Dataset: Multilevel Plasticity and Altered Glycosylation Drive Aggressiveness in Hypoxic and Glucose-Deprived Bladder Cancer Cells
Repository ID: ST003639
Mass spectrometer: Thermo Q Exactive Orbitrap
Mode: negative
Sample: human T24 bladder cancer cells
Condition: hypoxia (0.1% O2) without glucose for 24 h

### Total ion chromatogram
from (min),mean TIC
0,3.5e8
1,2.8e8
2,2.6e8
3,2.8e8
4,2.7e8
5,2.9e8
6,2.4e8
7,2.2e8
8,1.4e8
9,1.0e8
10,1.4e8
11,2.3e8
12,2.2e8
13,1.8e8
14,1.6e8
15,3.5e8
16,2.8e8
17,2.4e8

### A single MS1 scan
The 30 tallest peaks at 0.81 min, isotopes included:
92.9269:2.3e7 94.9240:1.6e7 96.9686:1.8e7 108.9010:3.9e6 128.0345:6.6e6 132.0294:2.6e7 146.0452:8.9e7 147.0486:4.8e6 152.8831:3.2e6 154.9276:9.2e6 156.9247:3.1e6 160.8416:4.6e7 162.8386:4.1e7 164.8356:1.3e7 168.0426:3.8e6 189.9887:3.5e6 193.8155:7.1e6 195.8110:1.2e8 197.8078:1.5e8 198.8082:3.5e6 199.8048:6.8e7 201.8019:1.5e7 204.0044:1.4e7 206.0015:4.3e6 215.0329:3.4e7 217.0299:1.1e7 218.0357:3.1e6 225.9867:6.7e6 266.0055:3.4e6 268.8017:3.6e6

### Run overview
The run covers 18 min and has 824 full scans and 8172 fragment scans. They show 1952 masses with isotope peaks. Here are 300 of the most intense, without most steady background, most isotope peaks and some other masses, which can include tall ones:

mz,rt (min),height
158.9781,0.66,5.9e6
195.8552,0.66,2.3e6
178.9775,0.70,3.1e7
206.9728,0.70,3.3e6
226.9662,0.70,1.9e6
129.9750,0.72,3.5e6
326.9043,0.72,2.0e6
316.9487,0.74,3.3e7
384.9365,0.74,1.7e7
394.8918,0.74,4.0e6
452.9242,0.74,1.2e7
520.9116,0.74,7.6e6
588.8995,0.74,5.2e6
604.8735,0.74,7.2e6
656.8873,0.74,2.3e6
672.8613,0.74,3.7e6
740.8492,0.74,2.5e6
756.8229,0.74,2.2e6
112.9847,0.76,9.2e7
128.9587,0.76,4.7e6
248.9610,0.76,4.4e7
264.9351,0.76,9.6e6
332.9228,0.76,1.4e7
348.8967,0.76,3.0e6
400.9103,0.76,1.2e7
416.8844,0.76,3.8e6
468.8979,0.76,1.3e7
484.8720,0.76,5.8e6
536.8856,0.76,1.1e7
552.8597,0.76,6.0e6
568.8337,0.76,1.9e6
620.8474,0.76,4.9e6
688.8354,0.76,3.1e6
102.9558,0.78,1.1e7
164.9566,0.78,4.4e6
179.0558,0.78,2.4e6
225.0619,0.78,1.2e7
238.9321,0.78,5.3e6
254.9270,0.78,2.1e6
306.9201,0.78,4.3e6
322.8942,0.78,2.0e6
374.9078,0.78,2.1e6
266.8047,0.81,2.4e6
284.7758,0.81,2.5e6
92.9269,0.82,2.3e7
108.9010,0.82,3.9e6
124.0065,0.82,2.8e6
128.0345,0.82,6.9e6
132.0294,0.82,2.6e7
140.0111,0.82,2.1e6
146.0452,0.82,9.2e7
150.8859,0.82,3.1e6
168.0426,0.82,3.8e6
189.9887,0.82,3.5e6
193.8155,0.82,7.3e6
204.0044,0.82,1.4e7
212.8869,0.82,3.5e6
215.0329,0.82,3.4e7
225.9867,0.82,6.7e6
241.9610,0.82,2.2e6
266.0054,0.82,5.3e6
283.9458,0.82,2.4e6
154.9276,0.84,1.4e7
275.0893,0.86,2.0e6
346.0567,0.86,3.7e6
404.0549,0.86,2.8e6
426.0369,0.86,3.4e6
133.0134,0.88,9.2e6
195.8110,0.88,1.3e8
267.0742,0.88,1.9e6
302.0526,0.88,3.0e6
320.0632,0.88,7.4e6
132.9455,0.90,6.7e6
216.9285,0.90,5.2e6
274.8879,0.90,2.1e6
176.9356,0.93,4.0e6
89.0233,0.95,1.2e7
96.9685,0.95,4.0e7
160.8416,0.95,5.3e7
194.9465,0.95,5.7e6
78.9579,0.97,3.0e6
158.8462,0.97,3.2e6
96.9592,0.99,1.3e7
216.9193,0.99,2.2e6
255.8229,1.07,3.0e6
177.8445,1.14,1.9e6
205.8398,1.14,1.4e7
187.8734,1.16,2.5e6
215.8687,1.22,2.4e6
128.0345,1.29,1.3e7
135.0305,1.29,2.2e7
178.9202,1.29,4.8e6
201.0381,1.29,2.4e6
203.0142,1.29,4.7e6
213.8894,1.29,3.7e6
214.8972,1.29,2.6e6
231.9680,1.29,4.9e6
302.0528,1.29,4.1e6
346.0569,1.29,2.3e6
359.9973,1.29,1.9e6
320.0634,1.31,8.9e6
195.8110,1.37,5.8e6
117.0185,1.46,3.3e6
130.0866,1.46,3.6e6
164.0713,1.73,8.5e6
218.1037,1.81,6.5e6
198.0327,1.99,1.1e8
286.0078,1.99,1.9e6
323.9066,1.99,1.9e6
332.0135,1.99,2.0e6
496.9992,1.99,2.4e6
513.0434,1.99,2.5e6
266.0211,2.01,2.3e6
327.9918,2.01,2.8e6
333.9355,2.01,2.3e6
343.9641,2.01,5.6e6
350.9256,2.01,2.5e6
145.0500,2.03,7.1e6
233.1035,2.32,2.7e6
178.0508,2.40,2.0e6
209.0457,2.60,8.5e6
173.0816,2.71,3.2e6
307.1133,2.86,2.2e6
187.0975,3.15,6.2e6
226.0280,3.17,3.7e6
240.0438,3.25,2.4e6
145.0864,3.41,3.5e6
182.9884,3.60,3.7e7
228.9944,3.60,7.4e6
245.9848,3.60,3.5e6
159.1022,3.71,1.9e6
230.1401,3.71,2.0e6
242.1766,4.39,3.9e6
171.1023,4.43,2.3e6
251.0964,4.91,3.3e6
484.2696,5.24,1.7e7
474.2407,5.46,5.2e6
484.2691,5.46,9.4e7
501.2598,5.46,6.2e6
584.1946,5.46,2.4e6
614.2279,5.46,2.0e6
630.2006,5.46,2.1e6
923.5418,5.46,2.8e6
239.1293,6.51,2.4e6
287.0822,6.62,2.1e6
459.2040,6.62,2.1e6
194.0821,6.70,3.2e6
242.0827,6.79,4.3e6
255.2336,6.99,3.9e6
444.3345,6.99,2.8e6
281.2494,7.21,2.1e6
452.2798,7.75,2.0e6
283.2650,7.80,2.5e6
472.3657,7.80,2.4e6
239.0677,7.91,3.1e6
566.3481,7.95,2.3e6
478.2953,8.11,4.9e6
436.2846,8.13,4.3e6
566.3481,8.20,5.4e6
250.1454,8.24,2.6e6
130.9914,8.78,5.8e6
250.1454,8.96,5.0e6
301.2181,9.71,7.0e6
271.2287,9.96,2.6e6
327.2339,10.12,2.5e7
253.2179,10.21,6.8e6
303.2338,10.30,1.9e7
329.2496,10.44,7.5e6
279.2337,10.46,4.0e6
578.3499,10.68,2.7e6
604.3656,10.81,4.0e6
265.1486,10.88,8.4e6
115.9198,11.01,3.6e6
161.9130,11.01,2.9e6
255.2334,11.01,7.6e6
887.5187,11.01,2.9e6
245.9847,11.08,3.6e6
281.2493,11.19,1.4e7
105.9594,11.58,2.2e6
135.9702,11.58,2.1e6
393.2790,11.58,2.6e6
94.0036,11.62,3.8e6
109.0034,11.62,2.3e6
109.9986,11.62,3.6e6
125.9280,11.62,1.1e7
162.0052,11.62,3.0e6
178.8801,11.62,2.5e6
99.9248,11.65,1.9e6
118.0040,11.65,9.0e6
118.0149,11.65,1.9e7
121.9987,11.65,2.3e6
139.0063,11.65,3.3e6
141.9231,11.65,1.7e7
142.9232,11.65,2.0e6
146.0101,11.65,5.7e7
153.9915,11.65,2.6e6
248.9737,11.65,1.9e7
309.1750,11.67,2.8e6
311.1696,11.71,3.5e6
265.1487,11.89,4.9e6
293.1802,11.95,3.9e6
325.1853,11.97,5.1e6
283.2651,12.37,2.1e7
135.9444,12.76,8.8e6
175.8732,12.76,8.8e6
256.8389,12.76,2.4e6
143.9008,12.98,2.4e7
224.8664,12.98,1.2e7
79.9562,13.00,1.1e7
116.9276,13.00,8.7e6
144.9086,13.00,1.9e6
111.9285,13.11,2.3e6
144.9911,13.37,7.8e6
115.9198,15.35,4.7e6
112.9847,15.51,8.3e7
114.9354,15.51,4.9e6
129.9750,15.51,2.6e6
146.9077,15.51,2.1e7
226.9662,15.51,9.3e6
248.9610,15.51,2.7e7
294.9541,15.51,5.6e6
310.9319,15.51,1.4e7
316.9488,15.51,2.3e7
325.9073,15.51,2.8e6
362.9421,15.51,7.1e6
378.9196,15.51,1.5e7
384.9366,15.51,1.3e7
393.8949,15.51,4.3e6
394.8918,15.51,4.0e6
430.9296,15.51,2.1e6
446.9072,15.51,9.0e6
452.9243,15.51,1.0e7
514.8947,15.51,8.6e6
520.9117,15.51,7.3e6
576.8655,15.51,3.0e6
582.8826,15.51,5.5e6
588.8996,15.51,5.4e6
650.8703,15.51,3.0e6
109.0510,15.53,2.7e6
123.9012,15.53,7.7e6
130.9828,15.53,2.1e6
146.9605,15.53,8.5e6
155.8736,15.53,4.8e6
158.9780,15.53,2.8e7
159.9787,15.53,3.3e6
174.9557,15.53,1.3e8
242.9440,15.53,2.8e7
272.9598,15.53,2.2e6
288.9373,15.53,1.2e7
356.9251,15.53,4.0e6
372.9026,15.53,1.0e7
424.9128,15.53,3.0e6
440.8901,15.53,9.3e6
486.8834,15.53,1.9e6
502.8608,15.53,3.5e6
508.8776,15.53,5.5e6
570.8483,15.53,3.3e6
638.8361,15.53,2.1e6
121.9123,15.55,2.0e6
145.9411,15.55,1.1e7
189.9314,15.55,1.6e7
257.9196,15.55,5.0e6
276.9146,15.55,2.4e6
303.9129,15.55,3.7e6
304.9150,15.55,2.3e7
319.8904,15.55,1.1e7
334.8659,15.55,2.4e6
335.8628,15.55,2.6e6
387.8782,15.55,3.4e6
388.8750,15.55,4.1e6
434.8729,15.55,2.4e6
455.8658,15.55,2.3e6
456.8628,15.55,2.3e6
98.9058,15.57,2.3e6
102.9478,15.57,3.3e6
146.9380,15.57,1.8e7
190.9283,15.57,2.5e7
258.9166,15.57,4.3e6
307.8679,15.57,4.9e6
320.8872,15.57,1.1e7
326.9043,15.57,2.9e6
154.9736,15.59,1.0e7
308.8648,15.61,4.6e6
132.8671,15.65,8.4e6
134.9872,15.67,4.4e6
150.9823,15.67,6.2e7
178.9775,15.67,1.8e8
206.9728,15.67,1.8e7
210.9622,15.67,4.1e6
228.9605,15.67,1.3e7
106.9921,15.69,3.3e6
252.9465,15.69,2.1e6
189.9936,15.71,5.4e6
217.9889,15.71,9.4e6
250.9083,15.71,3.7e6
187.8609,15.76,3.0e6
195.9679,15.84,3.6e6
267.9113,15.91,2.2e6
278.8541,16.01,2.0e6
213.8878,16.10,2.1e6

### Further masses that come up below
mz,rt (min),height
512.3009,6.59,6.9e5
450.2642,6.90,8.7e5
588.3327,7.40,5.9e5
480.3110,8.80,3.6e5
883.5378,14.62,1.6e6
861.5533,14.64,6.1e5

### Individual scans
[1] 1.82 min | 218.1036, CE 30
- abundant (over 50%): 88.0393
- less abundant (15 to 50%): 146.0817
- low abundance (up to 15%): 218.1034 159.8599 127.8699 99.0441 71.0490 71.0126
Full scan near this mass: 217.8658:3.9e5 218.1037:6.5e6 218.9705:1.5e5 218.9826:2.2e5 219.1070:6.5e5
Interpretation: pantothenic acid, CC(C)(CO)C(O)C(=O)NCCC(=O)O; C9H17NO5, [M-H]-. No standard was run.

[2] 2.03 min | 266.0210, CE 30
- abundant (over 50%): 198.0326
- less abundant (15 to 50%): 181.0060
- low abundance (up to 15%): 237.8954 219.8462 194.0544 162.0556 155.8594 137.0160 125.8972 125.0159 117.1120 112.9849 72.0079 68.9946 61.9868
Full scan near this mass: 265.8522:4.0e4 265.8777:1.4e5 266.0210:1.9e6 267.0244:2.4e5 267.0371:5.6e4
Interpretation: Ion C10H10ClNNaO4-, likely [M-H+HCOONa]- of C9H10ClNO2; structure open. This ion alone may not settle the call.
Peaks:
m/z 198.0326 C9H9ClNO2- (CHNaO2 lost)
m/z 181.0060 C9H6ClO2- (CH4NNaO2 lost)
m/z 137.0160 C8H6Cl- (C2H4NNaO4 lost)
m/z 125.0159 C7H6Cl- (C3H4NNaO4 lost)

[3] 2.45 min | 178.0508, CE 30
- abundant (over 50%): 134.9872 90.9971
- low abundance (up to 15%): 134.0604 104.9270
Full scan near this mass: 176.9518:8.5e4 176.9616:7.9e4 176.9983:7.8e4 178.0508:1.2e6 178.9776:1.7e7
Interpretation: Ion C9H8NO3-, likely [M-H]- of C9H9NO3; structure open. Much of the strong signal is not assigned to this ion.

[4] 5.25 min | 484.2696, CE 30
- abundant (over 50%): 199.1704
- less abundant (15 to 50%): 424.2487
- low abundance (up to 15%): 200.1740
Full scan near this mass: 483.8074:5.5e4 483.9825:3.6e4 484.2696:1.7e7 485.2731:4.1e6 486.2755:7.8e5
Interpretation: lysophosphatidylcholine; LPC 12:0; C20H42NO7P; [M+HCOO]-.
Peaks:
m/z 424.2487 C19H39NO7P- (C2H4O2 lost)
m/z 199.1704 C12H23O2-

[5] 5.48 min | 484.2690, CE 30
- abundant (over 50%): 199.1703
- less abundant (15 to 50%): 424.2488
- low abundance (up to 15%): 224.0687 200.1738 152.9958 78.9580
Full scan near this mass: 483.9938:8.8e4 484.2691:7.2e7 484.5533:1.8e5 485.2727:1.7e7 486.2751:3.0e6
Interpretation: Fragments are those of a lysophosphatidylcholine. Mass fits LPC 12:0, C20H42NO7P, as [M+HCOO]-.
Peaks:
m/z 424.2488 C19H39NO7P- (C2H4O2 lost)
m/z 199.1703 C12H23O2-

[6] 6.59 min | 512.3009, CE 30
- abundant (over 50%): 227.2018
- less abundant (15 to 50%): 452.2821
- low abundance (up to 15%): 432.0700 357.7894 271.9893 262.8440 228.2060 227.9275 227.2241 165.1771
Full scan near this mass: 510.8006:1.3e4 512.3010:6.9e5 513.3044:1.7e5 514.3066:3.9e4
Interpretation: [M+HCOO]- of LPC 14:0, C22H46NO7P (rule-based lipid annotation).
Peaks:
m/z 452.2821 C21H43NO7P- (C2H4O2 lost)
m/z 227.2018 C14H27O2-

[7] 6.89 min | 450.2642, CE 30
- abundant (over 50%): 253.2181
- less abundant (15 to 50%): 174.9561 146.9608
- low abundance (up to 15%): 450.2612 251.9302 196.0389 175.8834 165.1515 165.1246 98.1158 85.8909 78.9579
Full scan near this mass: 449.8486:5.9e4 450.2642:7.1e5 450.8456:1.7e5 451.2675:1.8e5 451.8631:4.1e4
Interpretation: [M-H]- of LPE 16:1, C21H42NO7P (rule-based lipid annotation).
Peaks:
m/z 450.2612 C21H41NO7P- (precursor)
m/z 253.2181 C16H29O2- (C5H12NO5P lost)
m/z 196.0389 C5H11NO5P-

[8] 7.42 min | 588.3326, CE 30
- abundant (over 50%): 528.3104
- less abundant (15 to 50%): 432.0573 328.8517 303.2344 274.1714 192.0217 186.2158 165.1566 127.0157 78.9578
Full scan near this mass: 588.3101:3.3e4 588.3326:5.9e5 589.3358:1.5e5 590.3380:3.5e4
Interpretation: Fragments are those of a lysophosphatidylcholine. Mass fits LPC 20:4, C28H50NO7P, as [M+HCOO]-.
Peaks:
m/z 528.3104 C27H47NO7P- (C2H4O2 lost)
m/z 303.2344 C20H31O2-

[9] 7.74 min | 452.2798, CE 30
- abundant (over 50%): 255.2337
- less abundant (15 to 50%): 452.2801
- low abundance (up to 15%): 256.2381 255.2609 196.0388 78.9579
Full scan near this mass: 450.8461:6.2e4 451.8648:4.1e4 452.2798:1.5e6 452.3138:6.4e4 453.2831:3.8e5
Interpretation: lysophosphatidylethanolamine; LPE 16:0; C21H44NO7P; [M-H]-. The spectrum gives chain length, not branching or attachment site.
Peaks:
m/z 452.2801 C21H43NO7P- (precursor)
m/z 255.2337 C16H31O2- (C5H12NO5P lost)
m/z 196.0388 C5H11NO5P-

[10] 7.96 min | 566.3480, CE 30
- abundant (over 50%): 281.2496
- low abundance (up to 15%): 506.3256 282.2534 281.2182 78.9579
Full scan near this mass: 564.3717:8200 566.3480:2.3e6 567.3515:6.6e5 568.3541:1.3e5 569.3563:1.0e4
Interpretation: LPC 18:1, C26H52NO7P, [M+HCOO]-; lysophosphatidylcholine by its class-specific fragments.
Peaks:
m/z 506.3256 C25H49NO7P- (C2H4O2 lost)
m/z 281.2496 C18H33O2-

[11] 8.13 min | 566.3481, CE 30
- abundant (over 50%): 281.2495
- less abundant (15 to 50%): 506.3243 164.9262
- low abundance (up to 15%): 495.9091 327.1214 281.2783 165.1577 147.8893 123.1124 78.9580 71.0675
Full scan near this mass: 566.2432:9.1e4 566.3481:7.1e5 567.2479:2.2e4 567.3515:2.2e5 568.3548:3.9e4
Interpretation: Level 3: LPC 18:1 | C26H52NO7P | [M+HCOO]-. The chain is known only by its carbons and double bonds.
Peaks:
m/z 281.2495 C18H33O2-

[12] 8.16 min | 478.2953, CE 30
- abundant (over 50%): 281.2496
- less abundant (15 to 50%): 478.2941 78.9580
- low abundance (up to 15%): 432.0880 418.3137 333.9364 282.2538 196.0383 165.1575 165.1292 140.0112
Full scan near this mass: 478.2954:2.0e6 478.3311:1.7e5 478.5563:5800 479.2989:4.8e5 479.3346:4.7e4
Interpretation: Fragments are those of a lysophosphatidylethanolamine. Mass fits LPE 18:1, C23H46NO7P, as [M-H]-. Double-bond position and branching are not determined.
Peaks:
m/z 478.2941 C23H45NO7P- (precursor)
m/z 281.2496 C18H33O2- (C5H12NO5P lost)
m/z 196.0383 C5H11NO5P-

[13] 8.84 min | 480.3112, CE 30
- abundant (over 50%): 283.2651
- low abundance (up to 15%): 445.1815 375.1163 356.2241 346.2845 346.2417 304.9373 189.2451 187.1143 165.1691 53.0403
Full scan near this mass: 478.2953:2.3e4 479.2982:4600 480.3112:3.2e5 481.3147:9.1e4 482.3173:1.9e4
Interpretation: A weak lead: LPE 18:0, C23H48NO7P, [M-H]-. A better scan would help confirm this.
Peaks:
m/z 346.2417 C21H32NO3-
m/z 283.2651 C18H35O2- (C5H12NO5P lost)
m/z 187.1143 C13H15O-
m/z 53.0403 C4H5-

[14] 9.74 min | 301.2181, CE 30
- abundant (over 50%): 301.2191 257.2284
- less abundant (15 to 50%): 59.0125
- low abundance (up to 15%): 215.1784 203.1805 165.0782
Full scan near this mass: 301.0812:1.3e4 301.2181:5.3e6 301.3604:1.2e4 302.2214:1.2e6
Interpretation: Ion C20H29O2-, likely [M-H]- of C20H30O2; structure open.
Peaks:
m/z 301.2191 C20H29O2- (precursor)
m/z 257.2284 C19H29- (CO2 lost)
m/z 203.1805 C15H23- (C5H6O2 lost)

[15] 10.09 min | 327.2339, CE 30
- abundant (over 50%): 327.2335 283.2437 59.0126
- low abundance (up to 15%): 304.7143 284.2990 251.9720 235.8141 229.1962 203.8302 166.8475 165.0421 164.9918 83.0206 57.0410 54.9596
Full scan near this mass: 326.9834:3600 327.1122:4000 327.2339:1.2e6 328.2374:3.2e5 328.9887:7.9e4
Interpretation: Ion C22H31O2-, likely [M-H]- of C22H32O2; structure open. A better scan would help confirm this.
Peaks:
m/z 327.2335 C22H31O2- (precursor)
m/z 283.2437 C21H31- (CO2 lost)
m/z 229.1962 C17H25- (C5H6O2 lost)

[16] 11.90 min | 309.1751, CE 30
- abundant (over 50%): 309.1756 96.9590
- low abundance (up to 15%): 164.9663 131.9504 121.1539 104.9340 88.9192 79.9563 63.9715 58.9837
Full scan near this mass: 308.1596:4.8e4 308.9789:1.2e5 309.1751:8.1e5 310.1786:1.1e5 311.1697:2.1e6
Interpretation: Ion C14H29O5S-, likely [M-H]- of C14H30O5S; structure open.

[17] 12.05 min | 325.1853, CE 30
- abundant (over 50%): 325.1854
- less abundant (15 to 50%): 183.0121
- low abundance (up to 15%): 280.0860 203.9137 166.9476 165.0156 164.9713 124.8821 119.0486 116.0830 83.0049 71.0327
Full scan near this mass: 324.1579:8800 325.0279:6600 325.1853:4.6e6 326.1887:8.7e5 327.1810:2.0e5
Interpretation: Ion C18H29O3S-, likely [M-H]- of C18H30O3S; structure open. Class: Benzene and substituted derivatives. A better scan would help confirm this.
Possible structures for C18H30O3S [M-H]- (probability):
4-dodecan-3-ylbenzenesulfonic acid, CCCCCCCCCC(CC)c1ccc(S(=O)(=O)O)cc1 (16%)
4-dodecan-6-ylbenzenesulfonic acid, CCCCCCC(CCCCC)c1ccc(S(=O)(=O)O)cc1 (11%)
4-dodecan-2-ylbenzenesulfonic acid, CCCCCCCCCCC(C)c1ccc(S(=O)(=O)O)cc1 (6%)
Dodecylbenzenesulfonic acid, CCCCCCCCCCCCc1ccc(S(=O)(=O)O)cc1 (5%)
something else (62%)
Peaks:
m/z 325.1854 C18H29O3S- (precursor)
m/z 183.0121 C8H7O3S- (C10H22 lost)

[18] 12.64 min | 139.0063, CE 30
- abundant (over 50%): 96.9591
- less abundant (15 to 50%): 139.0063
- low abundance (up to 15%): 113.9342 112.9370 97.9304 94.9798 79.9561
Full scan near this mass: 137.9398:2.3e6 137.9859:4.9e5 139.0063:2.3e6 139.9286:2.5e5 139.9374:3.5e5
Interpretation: Ion C3H7O4S-, likely [M-H]- of C3H8O4S; structure open.

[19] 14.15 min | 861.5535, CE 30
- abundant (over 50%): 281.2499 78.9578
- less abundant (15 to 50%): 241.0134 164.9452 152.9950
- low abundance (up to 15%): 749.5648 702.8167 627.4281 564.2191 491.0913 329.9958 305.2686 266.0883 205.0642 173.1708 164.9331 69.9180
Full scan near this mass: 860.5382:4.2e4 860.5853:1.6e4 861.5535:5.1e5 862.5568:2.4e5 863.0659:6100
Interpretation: Level 3: PI 18:1_18:1 | C45H83O13P | [M-H]-. Double-bond positions are not determined.
Peaks:
m/z 627.4281 C31H64O10P-
m/z 281.2499 C18H33O2-
m/z 241.0134 C6H10O8P-
m/z 205.0642 C8H14O4P-

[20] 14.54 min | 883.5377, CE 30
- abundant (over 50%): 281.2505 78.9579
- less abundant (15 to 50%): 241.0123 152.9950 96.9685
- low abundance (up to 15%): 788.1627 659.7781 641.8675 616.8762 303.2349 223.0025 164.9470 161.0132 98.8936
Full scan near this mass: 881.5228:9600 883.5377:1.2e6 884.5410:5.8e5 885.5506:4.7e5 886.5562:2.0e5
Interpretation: This mass peaks at the same time as that of scan 19, and together they fit one molecule, C45H83O13P, as [M-H]- there and [M+Na-2H]- here. Going by this scan only: [M-H]- of PI 18:1_20:4, C47H81O13P (rule-based lipid annotation).
Peaks:
m/z 303.2349 C20H31O2-
m/z 281.2505 C18H33O2-
m/z 241.0123 C6H10O8P-
m/z 223.0025 C6H8O7P-

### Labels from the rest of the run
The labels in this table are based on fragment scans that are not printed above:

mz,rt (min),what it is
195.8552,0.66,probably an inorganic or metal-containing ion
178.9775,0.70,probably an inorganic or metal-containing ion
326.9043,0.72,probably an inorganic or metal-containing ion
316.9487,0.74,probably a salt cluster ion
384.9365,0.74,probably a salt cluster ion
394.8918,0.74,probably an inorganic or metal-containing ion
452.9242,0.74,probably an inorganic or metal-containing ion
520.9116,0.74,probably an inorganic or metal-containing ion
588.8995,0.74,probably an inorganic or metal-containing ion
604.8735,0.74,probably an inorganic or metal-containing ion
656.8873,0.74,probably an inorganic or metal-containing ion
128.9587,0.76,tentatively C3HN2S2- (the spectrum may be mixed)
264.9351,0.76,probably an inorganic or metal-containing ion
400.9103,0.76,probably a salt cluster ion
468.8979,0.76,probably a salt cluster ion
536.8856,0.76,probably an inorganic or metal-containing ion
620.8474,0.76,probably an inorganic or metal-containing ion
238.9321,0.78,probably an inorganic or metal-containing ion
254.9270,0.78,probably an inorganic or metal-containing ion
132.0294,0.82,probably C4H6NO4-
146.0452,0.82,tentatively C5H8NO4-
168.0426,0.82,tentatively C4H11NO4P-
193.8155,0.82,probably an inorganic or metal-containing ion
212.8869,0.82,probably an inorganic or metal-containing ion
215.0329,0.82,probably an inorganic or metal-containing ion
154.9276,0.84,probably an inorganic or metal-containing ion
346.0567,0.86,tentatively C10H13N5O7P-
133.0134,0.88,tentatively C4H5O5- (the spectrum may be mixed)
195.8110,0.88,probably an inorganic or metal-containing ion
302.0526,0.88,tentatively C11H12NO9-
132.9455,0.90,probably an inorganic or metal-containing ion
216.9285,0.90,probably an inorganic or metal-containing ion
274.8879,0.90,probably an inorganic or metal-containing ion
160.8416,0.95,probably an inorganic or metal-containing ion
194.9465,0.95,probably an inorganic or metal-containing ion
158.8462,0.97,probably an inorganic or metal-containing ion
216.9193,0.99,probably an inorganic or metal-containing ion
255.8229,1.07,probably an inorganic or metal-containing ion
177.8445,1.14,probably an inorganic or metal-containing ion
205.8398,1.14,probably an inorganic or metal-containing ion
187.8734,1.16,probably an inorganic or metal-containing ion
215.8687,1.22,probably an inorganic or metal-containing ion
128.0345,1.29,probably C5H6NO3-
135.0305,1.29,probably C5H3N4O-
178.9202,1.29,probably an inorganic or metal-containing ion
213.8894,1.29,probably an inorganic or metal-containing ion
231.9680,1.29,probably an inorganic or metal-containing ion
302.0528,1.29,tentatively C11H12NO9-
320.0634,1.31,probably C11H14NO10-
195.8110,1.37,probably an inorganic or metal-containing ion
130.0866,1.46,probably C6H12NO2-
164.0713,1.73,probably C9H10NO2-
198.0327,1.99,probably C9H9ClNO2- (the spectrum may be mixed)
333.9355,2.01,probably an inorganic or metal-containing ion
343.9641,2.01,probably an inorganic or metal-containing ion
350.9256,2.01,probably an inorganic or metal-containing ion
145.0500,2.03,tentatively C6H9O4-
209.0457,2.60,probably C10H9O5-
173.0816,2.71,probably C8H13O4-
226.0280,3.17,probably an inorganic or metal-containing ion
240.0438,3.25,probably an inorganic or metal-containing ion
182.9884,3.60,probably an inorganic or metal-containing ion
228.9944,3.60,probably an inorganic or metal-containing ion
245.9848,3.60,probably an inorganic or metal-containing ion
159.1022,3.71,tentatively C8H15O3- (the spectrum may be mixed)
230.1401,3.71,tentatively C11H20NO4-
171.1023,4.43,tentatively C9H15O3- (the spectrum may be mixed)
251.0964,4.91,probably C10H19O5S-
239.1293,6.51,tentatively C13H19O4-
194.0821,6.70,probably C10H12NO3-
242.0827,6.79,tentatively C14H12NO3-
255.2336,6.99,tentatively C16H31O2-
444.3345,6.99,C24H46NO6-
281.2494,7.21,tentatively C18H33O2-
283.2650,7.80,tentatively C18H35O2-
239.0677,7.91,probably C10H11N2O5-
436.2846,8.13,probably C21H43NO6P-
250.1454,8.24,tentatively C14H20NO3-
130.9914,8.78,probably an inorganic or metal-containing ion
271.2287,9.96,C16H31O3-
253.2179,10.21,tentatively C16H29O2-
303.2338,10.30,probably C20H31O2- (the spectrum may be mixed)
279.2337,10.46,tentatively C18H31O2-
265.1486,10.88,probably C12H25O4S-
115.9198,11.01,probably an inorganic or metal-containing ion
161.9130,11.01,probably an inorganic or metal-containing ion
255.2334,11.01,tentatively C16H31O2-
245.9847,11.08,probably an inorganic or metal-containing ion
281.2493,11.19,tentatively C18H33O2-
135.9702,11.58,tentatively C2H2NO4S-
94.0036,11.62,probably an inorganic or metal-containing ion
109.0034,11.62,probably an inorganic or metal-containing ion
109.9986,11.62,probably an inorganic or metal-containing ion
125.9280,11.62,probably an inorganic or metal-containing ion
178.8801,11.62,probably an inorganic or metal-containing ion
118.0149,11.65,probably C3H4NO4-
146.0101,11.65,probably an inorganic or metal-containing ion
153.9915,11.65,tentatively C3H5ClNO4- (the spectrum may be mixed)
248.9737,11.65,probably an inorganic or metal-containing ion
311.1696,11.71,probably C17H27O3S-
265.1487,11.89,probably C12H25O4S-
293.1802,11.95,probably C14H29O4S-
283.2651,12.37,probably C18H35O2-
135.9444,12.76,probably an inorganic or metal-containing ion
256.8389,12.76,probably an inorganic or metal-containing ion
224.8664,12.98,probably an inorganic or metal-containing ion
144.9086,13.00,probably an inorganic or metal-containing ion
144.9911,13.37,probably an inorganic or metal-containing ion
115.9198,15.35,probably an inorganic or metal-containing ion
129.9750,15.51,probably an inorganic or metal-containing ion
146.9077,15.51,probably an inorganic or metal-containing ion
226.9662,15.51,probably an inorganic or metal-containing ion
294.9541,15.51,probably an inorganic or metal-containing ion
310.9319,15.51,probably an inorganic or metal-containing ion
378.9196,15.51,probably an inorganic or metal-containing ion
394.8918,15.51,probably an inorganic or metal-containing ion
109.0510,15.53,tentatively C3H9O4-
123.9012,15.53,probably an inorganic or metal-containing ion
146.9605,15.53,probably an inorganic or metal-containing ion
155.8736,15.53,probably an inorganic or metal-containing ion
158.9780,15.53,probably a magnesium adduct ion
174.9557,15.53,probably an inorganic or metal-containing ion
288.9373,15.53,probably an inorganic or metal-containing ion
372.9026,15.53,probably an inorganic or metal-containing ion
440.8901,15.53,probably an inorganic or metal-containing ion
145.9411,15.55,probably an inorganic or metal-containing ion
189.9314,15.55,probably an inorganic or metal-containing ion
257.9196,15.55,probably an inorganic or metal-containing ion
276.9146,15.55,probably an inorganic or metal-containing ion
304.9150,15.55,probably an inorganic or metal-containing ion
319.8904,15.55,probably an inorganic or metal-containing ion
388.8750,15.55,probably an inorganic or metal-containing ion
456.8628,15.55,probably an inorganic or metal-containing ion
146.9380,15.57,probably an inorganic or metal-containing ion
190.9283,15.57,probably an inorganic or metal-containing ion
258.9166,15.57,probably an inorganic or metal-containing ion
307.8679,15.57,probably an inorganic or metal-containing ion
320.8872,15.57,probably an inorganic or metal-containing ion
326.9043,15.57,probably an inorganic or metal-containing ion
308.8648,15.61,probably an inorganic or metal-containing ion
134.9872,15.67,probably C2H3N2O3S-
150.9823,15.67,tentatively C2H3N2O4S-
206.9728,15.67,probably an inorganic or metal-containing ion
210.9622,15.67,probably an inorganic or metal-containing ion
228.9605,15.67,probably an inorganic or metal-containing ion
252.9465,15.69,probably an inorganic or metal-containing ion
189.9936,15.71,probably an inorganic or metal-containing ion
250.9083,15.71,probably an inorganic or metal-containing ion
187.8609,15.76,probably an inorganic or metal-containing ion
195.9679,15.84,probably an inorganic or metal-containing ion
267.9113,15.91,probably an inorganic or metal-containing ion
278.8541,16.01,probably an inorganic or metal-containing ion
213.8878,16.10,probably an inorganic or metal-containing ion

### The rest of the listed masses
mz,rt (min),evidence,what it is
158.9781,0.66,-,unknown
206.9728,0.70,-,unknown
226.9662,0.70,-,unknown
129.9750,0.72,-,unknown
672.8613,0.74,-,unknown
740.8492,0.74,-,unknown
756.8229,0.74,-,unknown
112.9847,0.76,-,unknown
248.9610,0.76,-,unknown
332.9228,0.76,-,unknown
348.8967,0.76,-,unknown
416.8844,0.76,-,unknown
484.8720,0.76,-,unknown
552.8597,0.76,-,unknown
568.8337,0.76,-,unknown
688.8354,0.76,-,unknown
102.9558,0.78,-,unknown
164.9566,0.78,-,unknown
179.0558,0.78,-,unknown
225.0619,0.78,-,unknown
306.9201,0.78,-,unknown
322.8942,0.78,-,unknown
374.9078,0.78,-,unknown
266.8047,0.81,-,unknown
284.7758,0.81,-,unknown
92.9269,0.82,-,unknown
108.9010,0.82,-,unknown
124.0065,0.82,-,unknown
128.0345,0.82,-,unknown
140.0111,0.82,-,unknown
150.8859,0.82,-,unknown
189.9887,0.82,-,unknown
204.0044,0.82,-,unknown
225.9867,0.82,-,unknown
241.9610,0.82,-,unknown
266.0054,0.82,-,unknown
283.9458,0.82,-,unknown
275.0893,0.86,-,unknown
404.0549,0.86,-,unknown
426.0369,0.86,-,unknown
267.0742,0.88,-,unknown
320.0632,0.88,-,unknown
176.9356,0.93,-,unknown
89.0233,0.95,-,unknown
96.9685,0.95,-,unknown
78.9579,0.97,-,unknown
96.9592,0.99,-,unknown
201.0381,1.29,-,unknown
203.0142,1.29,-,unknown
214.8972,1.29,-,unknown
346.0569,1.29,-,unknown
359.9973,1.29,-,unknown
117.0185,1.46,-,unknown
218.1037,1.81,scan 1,"likely pantothenic acid, C9H17NO5 [M-H]-"
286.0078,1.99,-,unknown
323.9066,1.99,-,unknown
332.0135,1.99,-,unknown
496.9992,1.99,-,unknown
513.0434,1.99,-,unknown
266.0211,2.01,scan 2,probably C9H10ClNO2 [M-H+HCOONa]-
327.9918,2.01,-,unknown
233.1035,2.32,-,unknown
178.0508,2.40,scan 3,probably C9H9NO3 [M-H]- (the spectrum may be mixed)
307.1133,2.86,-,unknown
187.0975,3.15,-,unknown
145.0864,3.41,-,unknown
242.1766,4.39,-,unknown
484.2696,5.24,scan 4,"LPC 12:0, C20H42NO7P [M+HCOO]-"
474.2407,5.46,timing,probably [M+Cl]- of the molecule that gives 484.2691 (LPC 12:0)
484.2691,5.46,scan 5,"LPC 12:0, C20H42NO7P [M+HCOO]-"
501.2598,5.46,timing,probably [M+NO3]- of the molecule that gives 484.2691 (LPC 12:0)
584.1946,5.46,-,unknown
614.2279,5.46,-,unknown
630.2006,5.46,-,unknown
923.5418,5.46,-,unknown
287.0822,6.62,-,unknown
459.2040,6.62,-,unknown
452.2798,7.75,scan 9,"LPE 16:0, C21H44NO7P [M-H]-"
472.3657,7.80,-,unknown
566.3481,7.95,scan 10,"LPC 18:1, C26H52NO7P [M+HCOO]-"
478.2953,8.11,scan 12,"LPE 18:1, C23H46NO7P [M-H]-"
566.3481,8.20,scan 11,"LPC 18:1, C26H52NO7P [M+HCOO]-"
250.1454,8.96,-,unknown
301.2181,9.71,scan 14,probably C20H30O2 [M-H]-
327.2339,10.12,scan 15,probably C22H32O2 [M-H]-
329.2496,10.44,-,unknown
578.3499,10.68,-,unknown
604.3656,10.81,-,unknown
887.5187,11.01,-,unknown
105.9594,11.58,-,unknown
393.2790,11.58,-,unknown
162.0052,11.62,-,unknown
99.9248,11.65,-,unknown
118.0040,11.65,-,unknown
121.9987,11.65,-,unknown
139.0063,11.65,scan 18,probably C3H8O4S [M-H]-
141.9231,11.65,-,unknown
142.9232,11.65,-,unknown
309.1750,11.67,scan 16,probably C14H30O5S [M-H]-
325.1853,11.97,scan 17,probably C18H30O3S [M-H]-
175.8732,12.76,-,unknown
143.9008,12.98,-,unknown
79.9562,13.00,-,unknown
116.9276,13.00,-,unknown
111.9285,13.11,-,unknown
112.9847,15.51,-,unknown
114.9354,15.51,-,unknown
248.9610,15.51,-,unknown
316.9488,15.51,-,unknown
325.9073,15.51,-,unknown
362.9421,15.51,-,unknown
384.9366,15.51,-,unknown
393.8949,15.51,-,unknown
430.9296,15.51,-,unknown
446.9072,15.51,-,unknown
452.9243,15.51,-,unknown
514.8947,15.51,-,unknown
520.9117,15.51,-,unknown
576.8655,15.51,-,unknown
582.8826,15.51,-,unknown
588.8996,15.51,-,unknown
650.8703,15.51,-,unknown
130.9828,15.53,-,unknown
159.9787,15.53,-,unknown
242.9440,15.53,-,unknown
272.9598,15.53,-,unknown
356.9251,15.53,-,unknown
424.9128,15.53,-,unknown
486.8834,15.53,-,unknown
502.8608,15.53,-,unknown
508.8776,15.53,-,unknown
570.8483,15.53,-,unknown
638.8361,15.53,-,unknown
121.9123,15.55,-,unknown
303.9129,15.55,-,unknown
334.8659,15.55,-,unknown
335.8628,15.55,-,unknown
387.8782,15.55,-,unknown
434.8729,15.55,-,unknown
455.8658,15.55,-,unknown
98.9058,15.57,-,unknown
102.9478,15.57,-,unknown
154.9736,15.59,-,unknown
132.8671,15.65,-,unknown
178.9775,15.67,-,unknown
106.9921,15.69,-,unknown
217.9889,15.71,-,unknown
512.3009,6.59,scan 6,"LPC 14:0, C22H46NO7P [M+HCOO]-"
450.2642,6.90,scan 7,"LPE 16:1, C21H42NO7P [M-H]-"
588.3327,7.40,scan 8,"LPC 20:4, C28H50NO7P [M+HCOO]-"
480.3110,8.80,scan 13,"tentatively LPE 18:0, C23H48NO7P [M-H]-"
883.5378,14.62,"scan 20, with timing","PI 18:1_20:4, C47H81O13P [M-H]-, though it may just be [M+Na-2H]- of the molecule that gives 861.5533 (PI 18:1_18:1)"
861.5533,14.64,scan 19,"PI 18:1_18:1, C45H83O13P [M-H]-"

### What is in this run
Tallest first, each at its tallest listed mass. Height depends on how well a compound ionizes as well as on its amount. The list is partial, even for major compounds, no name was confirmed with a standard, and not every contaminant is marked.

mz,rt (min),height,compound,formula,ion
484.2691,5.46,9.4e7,LPC 12:0,C20H42NO7P,[M+HCOO]-
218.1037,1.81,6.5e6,likely pantothenic acid,C9H17NO5,[M-H]-
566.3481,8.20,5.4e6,LPC 18:1,C26H52NO7P,[M+HCOO]-
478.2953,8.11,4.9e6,LPE 18:1,C23H46NO7P,[M-H]-
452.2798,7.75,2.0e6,LPE 16:0,C21H44NO7P,[M-H]-
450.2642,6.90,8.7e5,LPE 16:1,C21H42NO7P,[M-H]-
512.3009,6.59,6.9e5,LPC 14:0,C22H46NO7P,[M+HCOO]-
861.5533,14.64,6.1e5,PI 18:1_18:1,C45H83O13P,[M-H]-
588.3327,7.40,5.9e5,LPC 20:4,C28H50NO7P,[M+HCOO]-
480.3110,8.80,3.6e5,tentatively LPE 18:0,C23H48NO7P,[M-H]-